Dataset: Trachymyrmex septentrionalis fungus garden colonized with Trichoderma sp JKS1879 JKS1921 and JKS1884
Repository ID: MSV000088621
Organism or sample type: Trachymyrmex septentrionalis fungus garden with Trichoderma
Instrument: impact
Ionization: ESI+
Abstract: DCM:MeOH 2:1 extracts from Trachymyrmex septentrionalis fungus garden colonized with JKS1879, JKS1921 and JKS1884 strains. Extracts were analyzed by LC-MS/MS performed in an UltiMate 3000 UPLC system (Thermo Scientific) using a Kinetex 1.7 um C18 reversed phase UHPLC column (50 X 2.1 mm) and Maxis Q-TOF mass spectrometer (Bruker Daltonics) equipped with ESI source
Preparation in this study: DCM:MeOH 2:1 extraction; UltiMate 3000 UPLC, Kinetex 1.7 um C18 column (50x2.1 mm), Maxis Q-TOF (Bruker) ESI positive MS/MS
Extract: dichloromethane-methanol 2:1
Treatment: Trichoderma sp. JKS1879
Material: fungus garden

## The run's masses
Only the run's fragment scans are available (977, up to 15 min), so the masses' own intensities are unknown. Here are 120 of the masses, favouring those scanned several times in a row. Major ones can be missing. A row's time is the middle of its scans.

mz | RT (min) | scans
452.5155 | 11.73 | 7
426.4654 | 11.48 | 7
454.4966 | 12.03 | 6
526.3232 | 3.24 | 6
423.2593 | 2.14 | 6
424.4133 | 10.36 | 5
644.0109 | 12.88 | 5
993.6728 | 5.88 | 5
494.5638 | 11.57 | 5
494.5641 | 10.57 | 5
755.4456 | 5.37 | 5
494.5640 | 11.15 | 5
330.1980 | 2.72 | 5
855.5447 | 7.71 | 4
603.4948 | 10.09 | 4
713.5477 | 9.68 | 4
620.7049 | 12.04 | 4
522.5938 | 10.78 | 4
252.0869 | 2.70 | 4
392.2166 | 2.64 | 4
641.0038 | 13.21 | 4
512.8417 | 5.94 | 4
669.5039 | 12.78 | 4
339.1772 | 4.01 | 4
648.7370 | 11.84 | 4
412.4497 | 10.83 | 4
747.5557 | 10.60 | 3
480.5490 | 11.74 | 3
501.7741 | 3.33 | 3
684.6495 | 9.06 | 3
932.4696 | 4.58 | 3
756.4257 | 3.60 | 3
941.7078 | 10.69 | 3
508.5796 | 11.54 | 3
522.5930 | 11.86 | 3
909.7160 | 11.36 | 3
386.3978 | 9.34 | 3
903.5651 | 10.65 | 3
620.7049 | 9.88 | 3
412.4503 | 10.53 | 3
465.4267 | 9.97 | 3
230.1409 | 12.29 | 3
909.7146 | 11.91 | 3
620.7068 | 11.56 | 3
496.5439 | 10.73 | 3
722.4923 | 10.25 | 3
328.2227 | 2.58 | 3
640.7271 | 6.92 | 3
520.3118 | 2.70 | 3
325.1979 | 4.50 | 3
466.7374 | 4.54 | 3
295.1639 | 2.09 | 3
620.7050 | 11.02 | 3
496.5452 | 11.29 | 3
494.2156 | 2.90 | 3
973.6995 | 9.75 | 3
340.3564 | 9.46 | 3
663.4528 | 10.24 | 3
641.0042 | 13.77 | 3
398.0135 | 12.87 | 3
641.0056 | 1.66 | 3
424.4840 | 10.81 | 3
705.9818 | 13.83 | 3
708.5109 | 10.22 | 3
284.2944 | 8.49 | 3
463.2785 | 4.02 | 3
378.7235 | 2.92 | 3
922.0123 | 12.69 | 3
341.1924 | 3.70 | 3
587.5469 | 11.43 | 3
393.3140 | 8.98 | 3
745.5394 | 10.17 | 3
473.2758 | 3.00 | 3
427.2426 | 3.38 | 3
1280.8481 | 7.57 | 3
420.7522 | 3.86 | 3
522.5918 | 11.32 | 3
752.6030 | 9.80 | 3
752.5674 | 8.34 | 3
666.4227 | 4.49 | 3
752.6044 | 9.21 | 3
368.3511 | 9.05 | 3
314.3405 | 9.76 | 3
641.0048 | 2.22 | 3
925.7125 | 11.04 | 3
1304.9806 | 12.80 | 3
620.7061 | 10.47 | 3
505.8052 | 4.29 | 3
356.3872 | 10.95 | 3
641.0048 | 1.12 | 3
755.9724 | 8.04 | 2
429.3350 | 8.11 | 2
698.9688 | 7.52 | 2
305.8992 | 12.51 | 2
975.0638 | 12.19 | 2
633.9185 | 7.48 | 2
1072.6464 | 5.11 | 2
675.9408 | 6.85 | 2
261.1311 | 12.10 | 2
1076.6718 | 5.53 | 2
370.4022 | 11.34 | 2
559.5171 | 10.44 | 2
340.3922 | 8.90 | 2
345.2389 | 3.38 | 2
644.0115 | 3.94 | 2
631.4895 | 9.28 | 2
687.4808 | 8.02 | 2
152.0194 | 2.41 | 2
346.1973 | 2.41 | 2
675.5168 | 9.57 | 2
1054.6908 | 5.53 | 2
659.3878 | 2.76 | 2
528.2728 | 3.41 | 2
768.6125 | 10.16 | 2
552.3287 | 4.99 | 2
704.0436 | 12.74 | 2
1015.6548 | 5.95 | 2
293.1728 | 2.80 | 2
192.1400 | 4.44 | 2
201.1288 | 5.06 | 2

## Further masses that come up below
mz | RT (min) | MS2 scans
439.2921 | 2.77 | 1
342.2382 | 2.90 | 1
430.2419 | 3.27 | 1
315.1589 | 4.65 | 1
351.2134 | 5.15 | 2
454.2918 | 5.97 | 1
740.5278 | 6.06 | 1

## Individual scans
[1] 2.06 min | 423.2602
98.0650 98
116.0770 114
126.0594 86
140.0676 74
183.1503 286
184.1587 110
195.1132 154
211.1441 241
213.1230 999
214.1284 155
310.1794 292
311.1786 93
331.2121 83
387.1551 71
Ion C21H35N4O5+, likely [M+H]+ of C21H34N4O5; structure open. Estimated probability 0.97.
Structure candidates for C21H34N4O5 [M+H]+, most likely first:
- CC(C)CC(N)C(=O)N1CCCC1C(=O)N1CCCC1C(=O)N1CCCC1C(=O)O (in silico) 10%
- CCC(C)C(N)C(=O)N1CCCC1C(=O)N1CCCC1C(=O)N1CCCC1C(=O)O (in silico) 9%
- something else 81%
Fragment ions:
- 183.1503: C10H19N2O+
- 195.1132: C10H15N2O2+
- 211.1441: C11H19N2O2+
- 213.1230: C10H17N2O3+
- 311.1786: C19H23N2O2+

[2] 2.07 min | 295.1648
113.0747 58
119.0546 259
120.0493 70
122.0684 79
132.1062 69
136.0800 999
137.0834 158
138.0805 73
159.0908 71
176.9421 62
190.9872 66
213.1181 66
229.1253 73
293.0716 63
Ion C15H23N2O4+, likely [M+H]+ of C15H22N2O4; structure open. Some main peaks are unassigned, so the spectrum may be mixed.

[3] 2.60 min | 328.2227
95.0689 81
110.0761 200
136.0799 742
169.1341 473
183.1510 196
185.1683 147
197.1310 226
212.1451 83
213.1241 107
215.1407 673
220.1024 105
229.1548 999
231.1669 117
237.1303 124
Ion C16H30N3O4+, likely [M+H]+ of C16H29N3O4; structure open. Estimated probability 0.78.
Structure candidates for C16H29N3O4 [M+H]+, most likely first:
- Diprotin B, CC(C)CC(NC(=O)C1CCCN1C(=O)C(N)C(C)C)C(=O)O 20%
- CCC(C)C(NC(=O)C1CCCN1C(=O)C(N)C(C)C)C(=O)O 10%
- something else 70%
Fragment ions:
- 169.1341: C9H17N2O+
- 183.1510: C10H19N2O+
- 197.1310: C10H17N2O2+
- 212.1451: C15H18N+
- 213.1241: C10H17N2O3+
- 215.1407: C10H19N2O3+
- 229.1548: C11H21N2O3+ loss of C5H9NO

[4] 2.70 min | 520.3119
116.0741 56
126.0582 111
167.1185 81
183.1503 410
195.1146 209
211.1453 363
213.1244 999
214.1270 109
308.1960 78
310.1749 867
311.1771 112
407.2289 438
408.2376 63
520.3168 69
Ion C26H42N5O6+, likely [M+H]+ of C26H41N5O6; structure open. Estimated probability 0.98.
Structure candidates for C26H41N5O6 [M+H]+, most likely first:
- CCC(C)C(N)C(=O)N1CCCC1C(=O)N1CCCC1C(=O)N1CCCC1C(=O)N1CCCC1C(=O)O (in silico) 12%
- CC(C)CC(N)C(=O)N1CCCC1C(=O)N1CCCC1C(=O)N1CCCC1C(=O)N1CCCC1C(=O)O (in silico) 8%
- something else 80%
Fragment ions:
- 167.1185: C9H15N2O+
- 183.1503: C10H19N2O+
- 195.1146: C10H15N2O2+
- 211.1453: C11H19N2O2+
- 213.1244: C10H17N2O3+
- 310.1749: C10H24N5O6+
- 407.2289: C20H31N4O5+
- 408.2376: C22H34NO6+
- 520.3168: C26H42N5O6+ (precursor)

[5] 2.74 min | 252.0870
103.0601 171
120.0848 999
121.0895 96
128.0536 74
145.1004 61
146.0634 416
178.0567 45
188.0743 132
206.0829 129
Ion C12H14NO5+, likely [M+H]+ of C12H13NO5; structure open. Some main peaks are unassigned, so the spectrum may be mixed.

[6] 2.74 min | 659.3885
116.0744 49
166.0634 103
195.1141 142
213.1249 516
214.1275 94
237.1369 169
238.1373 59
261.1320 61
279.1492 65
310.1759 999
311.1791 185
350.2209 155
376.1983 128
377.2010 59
[M+H]+ of C32H50N8O7; a weak lead is CC(C)CC(NC(=O)C(Cc1cnc[nH]1)NC(=O)C(N)C(C)C)C(=O)N1CCCC1C(=O)N1CCCC1C(=O)N1CCCC1C(=O)O or something close to it. Estimated probability 0.52. Class: Polypeptides.
Structure candidates for C32H50N8O7 [M+H]+, most likely first:
- CC(C)CC(NC(=O)C(Cc1cnc[nH]1)NC(=O)C(N)C(C)C)C(=O)N1CCCC1C(=O)N1CCCC1C(=O)N1CCCC1C(=O)O 34%
- CCC(C)C(NC(=O)C(Cc1cnc[nH]1)NC(=O)C(N)C(C)C)C(=O)N1CCCC1C(=O)N1CCCC1C(=O)N1CCCC1C(=O)O (in silico) 5%
- something else 61%
Fragment ions:
- 166.0634: C9H10O3+•
- 195.1141: C10H15N2O2+
- 213.1249: C10H17N2O3+
- 237.1369: C11H17N4O2+
- 261.1320: C8H17N6O4+

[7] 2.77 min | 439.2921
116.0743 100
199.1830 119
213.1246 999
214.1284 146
[M+H]+ of C22H38N4O5; a weak lead is CCC(C)C(N)C(=O)NC(CC(C)C)C(=O)N1CCCC1C(=O)N1CCCC1C(=O)O or something close to it. Estimated probability 0.51. Class: Polypeptides.
Structure candidates for C22H38N4O5 [M+H]+, most likely first:
- CCC(C)C(N)C(=O)NC(CC(C)C)C(=O)N1CCCC1C(=O)N1CCCC1C(=O)O 15%
- CCC(C)C(NC(=O)C(N)CC(C)C)C(=O)N1CCCC1C(=O)N1CCCC1C(=O)O (in silico) 6%
- CC(C)CC(N)C(=O)NC(CC(C)C)C(=O)N1CCCC1C(=O)N1CCCC1C(=O)O (in silico) 5%
- CCC(C)C(N)C(=O)NC(C(=O)N1CCCC1C(=O)N1CCCC1C(=O)O)C(C)CC (in silico) 4%
- something else 70%
Fragment ions:
- 199.1830: C11H23N2O+
- 213.1246: C10H17N2O3+

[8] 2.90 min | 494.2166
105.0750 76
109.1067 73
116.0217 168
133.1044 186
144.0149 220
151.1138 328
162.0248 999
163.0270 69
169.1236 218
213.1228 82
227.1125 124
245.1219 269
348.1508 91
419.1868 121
Ion C20H36N3O9S+, likely [M+H]+ of C20H35N3O9S; structure open. Estimated probability 0.92. Class: Carboxylic acids and derivatives.
Structure candidates for C20H35N3O9S [M+H]+, most likely first:
- NC(CCC(=O)NC(CSC(CCCCCCCO)CC(=O)O)C(=O)NCC(=O)O)C(=O)O (in silico) 18%
- something else 82%
Fragment ions:
- 105.0750: C5H13S+
- 133.1044: C7H17S+
- 151.1138: C10H15O+
- 162.0248: C8H6N2S+•
- 169.1236: C10H17O2+
- 245.1219: C12H21O3S+
- 348.1508: C15H26NO6S+
- 419.1868: C18H31N2O7S+ loss of C2H5NO2

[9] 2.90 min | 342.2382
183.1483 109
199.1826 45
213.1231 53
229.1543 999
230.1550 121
[M+H]+ of C17H31N3O4; probably diprotin A, CCC(C)C(N)C(=O)N1CCCC1C(=O)NC(C(=O)O)C(C)CC or a near isomer. Estimated probability 0.87.
Structure candidates for C17H31N3O4 [M+H]+, most likely first:
- diprotin A, CCC(C)C(N)C(=O)N1CCCC1C(=O)NC(C(=O)O)C(C)CC 37%
- Ile-Pro-Leu, CCC(C)C(N)C(=O)N1CCCC1C(=O)NC(CC(C)C)C(=O)O 6%
- Leu-Pro-Ile, CCC(C)C(NC(=O)C1CCCN1C(=O)C(N)CC(C)C)C(=O)O 5%
- something else 52%
Fragment ions:
- 199.1826: C11H23N2O+
- 213.1231: C10H17N2O3+
- 229.1543: C11H21N2O3+

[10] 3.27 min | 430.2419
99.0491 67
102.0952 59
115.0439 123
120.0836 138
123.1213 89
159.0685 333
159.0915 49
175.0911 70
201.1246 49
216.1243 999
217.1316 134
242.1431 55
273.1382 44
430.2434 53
Tentatively COC(=O)CCC(=O)OCCN1C(C)(C)CC(OC(=O)CCC(=O)OC)CC1(C)C (C21H35NO8, [M+H]+). A better scan would help confirm this. Estimated probability 0.60.
Structure candidates for C21H35NO8 [M+H]+, most likely first:
- COC(=O)CCC(=O)OCCN1C(C)(C)CC(OC(=O)CCC(=O)OC)CC1(C)C 60%
- something else 40%
Fragment ions:
- 159.0685: C10H9NO+•
- 216.1243: C10H18NO4+
- 430.2434: C21H36NO8+ (precursor)

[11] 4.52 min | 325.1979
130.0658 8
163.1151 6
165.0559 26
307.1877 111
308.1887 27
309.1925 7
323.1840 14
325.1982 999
Ion C16H30NaO5+, likely [M+Na]+ of C16H30O5; structure open. A better scan would help confirm this. Estimated probability 0.71.
Structure candidates for C16H30O5 [M+Na]+, most likely first:
- Gemcabene, CC(C)(CCCCOCCCCC(C)(C)C(=O)O)C(=O)O 29%
- something else 71%
Fragment ions:
- 307.1877: C16H28NaO4+ loss of H2O
- 325.1982: C16H30NaO5+ (precursor)

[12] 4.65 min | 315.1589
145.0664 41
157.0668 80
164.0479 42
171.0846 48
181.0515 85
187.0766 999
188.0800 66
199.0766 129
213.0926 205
Tentatively CC(=O)c1ccc2c(c1)C(=O)CC1C(C)(C(=O)O)CCCC21C (C19H22O4, [M+H]+). Estimated probability 0.58.
Structure candidates for C19H22O4 [M+H]+, most likely first:
- CC(=O)c1ccc2c(c1)C(=O)CC1C(C)(C(=O)O)CCCC21C 58%
- something else 42%
Fragment ions:
- 145.0664: C10H9O+
- 157.0668: C11H9O+
- 181.0515: C9H9O4+
- 187.0766: C12H11O2+
- 199.0766: C13H11O2+
- 213.0926: C14H13O2+

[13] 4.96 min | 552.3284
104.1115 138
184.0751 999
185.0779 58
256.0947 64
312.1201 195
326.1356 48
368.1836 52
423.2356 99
A weak lead: LPC 18:2;O2, C26H50NO9P, [M+H]+. Estimated probability 0.90.
Fragment ions:
- 184.0751: C5H15NO4P+
- 256.0947: C8H19NO6P+
- 312.1201: C11H23NO7P+
- 326.1356: C12H25NO7P+
- 368.1836: C15H31NO7P+

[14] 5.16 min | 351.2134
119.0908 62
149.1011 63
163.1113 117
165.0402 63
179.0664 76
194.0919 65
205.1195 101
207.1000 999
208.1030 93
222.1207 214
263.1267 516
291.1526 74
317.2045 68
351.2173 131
A weak lead: FA 18:2;O3, C18H32O5, [M+Na]+. A better scan would help confirm this. Estimated probability 0.64.
Fragment ions:
- 163.1113: C9H16NaO+
- 205.1195: C11H18NaO2+
- 207.1000: C10H16NaO3+
- 263.1267: C13H20NaO4+ loss of C5H12O
- 351.2173: C18H32NaO5+ (precursor)

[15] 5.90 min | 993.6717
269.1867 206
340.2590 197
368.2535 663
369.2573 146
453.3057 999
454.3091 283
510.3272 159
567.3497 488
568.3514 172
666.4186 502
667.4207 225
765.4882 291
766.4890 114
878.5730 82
Ion C49H89N10O11+, likely [M+H]+ of C49H88N10O11; structure open. Estimated probability 0.78.

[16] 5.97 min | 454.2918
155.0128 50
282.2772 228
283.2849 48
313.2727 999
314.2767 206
lysophosphatidylethanolamine; LPE 16:0; C21H44NO7P; [M+H]+.

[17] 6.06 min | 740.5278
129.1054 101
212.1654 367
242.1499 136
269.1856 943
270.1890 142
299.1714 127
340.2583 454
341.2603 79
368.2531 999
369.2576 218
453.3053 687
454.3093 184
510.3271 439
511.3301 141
[M+H]+ of C37H69N7O8; a weak lead is Hypocrin NPDG A, CCCCCCCC(=O)NC(C)(C)C(=O)NCC(=O)NC(C(=O)NC(C)(C)C(=O)NCC(=O)NC(C(=O)NC(CO)CC(C)C)C(C)CC)C(C)C or something close to it. Estimated probability 0.52.
Structure candidates for C37H69N7O8 [M+H]+, most likely first:
- Hypocrin NPDG A, CCCCCCCC(=O)NC(C)(C)C(=O)NCC(=O)NC(C(=O)NC(C)(C)C(=O)NCC(=O)NC(C(=O)NC(CO)CC(C)C)C(C)CC)C(C)C 33%
- something else 67%
Fragment ions:
- 212.1654: C12H22NO2+
- 340.2583: C13H34N5O5+
- 368.2531: C14H34N5O6+
- 453.3053: C18H41N6O7+
- 510.3271: C20H44N7O8+

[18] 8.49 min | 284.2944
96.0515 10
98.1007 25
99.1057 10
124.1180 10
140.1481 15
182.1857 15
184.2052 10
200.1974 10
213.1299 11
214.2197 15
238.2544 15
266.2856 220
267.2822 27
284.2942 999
Ion C18H38NO+, likely [M+H]+ of C18H37NO; structure open. A better scan would help confirm this. Estimated probability 0.82.
Fragment ions:
- 238.2544: C16H32N+ loss of C2H6O
- 266.2856: C18H36N+ loss of H2O
- 284.2942: C18H38NO+ (precursor)

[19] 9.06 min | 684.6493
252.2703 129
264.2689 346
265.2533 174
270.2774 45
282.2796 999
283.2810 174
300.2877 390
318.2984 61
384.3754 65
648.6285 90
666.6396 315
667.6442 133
A weak lead: Cer 42:0;O4, C42H85NO5, [M+H]+. Estimated probability 0.53.
Fragment ions:
- 252.2703: C17H34N+
- 264.2689: C18H34N+
- 265.2533: C18H33O+
- 282.2796: C18H36NO+
- 648.6285: C42H82NO3+ loss of 2 H2O
- 666.6396: C42H84NO4+ loss of H2O

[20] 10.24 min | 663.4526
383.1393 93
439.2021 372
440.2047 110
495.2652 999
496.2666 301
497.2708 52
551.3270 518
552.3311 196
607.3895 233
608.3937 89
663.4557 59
[M+H]+, C42H63O4P, CC(C)(C)c1ccc(OP(=O)(Oc2ccc(C(C)(C)C)cc2C(C)(C)C)Oc2ccc(C(C)(C)C)cc2C(C)(C)C)c(C(C)(C)C)c1, Tris(2,4-di-tert-butylphenyl)phosphate [level 2].
Fragment ions:
- 495.2652: C30H40O4P+
- 663.4557: C42H64O4P+ (precursor)

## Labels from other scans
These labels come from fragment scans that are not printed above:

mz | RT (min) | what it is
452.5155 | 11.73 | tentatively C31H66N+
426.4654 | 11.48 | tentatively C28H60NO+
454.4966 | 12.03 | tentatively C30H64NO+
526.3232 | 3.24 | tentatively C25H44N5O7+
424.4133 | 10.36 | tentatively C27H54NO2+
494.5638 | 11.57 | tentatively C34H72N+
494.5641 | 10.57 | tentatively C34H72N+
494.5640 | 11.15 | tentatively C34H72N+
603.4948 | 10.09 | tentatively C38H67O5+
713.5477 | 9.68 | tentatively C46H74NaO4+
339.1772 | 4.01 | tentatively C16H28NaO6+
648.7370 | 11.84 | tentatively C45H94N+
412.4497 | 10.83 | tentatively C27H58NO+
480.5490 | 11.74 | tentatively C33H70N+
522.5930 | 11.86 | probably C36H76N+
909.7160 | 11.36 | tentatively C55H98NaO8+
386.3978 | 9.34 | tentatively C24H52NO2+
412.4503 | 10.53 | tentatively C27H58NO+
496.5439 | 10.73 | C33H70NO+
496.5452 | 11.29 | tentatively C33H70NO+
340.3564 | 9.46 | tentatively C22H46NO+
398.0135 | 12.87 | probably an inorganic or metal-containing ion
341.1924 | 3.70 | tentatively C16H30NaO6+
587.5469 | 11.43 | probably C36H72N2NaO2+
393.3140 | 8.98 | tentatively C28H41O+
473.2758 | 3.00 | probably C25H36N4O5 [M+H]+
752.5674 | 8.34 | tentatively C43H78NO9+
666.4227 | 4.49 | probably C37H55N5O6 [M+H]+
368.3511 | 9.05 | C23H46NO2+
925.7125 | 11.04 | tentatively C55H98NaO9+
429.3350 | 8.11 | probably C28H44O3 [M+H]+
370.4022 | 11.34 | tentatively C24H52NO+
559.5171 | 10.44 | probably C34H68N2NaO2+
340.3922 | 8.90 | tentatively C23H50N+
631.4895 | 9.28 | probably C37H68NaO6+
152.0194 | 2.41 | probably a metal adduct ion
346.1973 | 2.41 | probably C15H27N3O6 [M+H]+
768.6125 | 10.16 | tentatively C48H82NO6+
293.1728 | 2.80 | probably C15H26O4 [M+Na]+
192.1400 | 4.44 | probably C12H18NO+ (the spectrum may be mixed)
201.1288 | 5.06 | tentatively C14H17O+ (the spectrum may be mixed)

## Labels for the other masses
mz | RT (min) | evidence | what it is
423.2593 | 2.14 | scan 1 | probably C21H34N4O5 [M+H]+
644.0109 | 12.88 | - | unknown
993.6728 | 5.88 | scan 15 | probably C49H88N10O11 [M+H]+
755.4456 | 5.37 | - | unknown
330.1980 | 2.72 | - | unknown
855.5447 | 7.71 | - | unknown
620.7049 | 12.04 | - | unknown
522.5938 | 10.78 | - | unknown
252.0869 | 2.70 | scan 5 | probably C12H13NO5 [M+H]+ (the spectrum may be mixed)
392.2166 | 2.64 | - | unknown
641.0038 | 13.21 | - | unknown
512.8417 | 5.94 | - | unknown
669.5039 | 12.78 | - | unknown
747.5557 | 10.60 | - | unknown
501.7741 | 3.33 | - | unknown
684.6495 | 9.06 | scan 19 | tentatively Cer 42:0;O4, C42H85NO5 [M+H]+
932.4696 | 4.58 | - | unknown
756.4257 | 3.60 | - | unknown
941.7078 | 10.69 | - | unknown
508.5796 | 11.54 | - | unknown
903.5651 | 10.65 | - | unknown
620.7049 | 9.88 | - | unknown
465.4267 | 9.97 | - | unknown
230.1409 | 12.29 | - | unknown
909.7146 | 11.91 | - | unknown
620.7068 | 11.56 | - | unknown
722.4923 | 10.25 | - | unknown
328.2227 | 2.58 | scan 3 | probably C16H29N3O4 [M+H]+
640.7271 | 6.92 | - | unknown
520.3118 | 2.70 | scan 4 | probably C26H41N5O6 [M+H]+
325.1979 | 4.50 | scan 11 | probably C16H30O5 [M+Na]+
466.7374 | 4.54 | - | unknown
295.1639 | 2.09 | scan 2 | probably C15H22N2O4 [M+H]+ (the spectrum may be mixed)
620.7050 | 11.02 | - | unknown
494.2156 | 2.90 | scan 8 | probably C20H35N3O9S [M+H]+
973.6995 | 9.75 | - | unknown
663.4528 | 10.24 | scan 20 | putatively Tris(2,4-di-tert-butylphenyl)phosphate, C42H63O4P [M+H]+, usually a lab contaminant
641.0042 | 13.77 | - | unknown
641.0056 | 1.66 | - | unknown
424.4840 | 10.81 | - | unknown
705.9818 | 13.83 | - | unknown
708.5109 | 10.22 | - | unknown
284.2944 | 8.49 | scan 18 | probably C18H37NO [M+H]+
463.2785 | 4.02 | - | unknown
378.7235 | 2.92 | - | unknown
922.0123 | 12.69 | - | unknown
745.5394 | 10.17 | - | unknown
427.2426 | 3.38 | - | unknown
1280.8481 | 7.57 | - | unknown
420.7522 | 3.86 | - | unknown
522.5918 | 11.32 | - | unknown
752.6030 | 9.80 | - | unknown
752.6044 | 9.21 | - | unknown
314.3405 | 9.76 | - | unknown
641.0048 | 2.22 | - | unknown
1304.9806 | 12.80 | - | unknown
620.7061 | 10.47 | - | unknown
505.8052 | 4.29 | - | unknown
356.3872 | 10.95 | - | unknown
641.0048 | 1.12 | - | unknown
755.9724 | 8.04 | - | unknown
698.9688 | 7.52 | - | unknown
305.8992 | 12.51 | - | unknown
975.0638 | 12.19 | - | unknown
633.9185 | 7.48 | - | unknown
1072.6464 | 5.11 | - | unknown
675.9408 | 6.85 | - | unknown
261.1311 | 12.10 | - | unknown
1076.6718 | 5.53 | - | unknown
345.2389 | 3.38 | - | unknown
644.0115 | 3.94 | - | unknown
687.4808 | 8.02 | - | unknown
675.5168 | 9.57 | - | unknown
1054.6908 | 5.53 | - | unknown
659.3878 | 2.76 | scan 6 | tentatively CC(C)CC(NC(=O)C(Cc1cnc[nH]1)NC(=O)C(N)C(C)C)C(=O)N1CCCC1C(=O)N1CCCC1C(=O)N1CCCC1C(=O)O or an isomer, C32H50N8O7 [M+H]+
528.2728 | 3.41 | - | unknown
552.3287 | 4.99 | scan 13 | tentatively LPC 18:2;O2, C26H50NO9P [M+H]+
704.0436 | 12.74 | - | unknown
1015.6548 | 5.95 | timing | probably [M+Na]+ of the molecule that gives 993.6728 (C49H88N10O11)
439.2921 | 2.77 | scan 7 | tentatively CCC(C)C(N)C(=O)NC(CC(C)C)C(=O)N1CCCC1C(=O)N1CCCC1C(=O)O or an isomer, C22H38N4O5 [M+H]+
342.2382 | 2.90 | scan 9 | likely diprotin A or an isomer, C17H31N3O4 [M+H]+
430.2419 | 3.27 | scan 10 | tentatively COC(=O)CCC(=O)OCCN1C(C)(C)CC(OC(=O)CCC(=O)OC)CC1(C)C, C21H35NO8 [M+H]+, usually a lab contaminant
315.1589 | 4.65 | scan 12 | tentatively CC(=O)c1ccc2c(c1)C(=O)CC1C(C)(C(=O)O)CCCC21C, C19H22O4 [M+H]+
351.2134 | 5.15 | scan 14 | tentatively FA 18:2;O3, C18H32O5 [M+Na]+
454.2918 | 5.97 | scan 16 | LPE 16:0, C21H44NO7P [M+H]+
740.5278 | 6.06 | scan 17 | tentatively Hypocrin NPDG A or an isomer, C37H69N7O8 [M+H]+

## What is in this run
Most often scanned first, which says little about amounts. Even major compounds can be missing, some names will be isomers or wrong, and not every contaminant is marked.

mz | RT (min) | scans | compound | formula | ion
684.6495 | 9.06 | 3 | tentatively Cer 42:0;O4 | C42H85NO5 | [M+H]+
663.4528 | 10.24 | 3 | putatively Tris(2,4-di-tert-butylphenyl)phosphate, usually a lab contaminant | C42H63O4P | [M+H]+
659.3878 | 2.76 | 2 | tentatively CC(C)CC(NC(=O)C(Cc1cnc[nH]1)NC(=O)C(N)C(C)C)C(=O)N1CCCC1C(=O)N1CCCC1C(=O)N1CCCC1C(=O)O or an isomer | C32H50N8O7 | [M+H]+
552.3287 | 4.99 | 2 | tentatively LPC 18:2;O2 | C26H50NO9P | [M+H]+
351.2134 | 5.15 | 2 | tentatively FA 18:2;O3 | C18H32O5 | [M+Na]+
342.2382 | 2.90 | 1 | likely diprotin A or an isomer | C17H31N3O4 | [M+H]+
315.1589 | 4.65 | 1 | tentatively CC(=O)c1ccc2c(c1)C(=O)CC1C(C)(C(=O)O)CCCC21C | C19H22O4 | [M+H]+
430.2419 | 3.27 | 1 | tentatively COC(=O)CCC(=O)OCCN1C(C)(C)CC(OC(=O)CCC(=O)OC)CC1(C)C, usually a lab contaminant | C21H35NO8 | [M+H]+
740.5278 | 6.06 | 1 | tentatively Hypocrin NPDG A or an isomer | C37H69N7O8 | [M+H]+
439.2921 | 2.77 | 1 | tentatively CCC(C)C(N)C(=O)NC(CC(C)C)C(=O)N1CCCC1C(=O)N1CCCC1C(=O)O or an isomer | C22H38N4O5 | [M+H]+
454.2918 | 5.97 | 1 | LPE 16:0 | C21H44NO7P | [M+H]+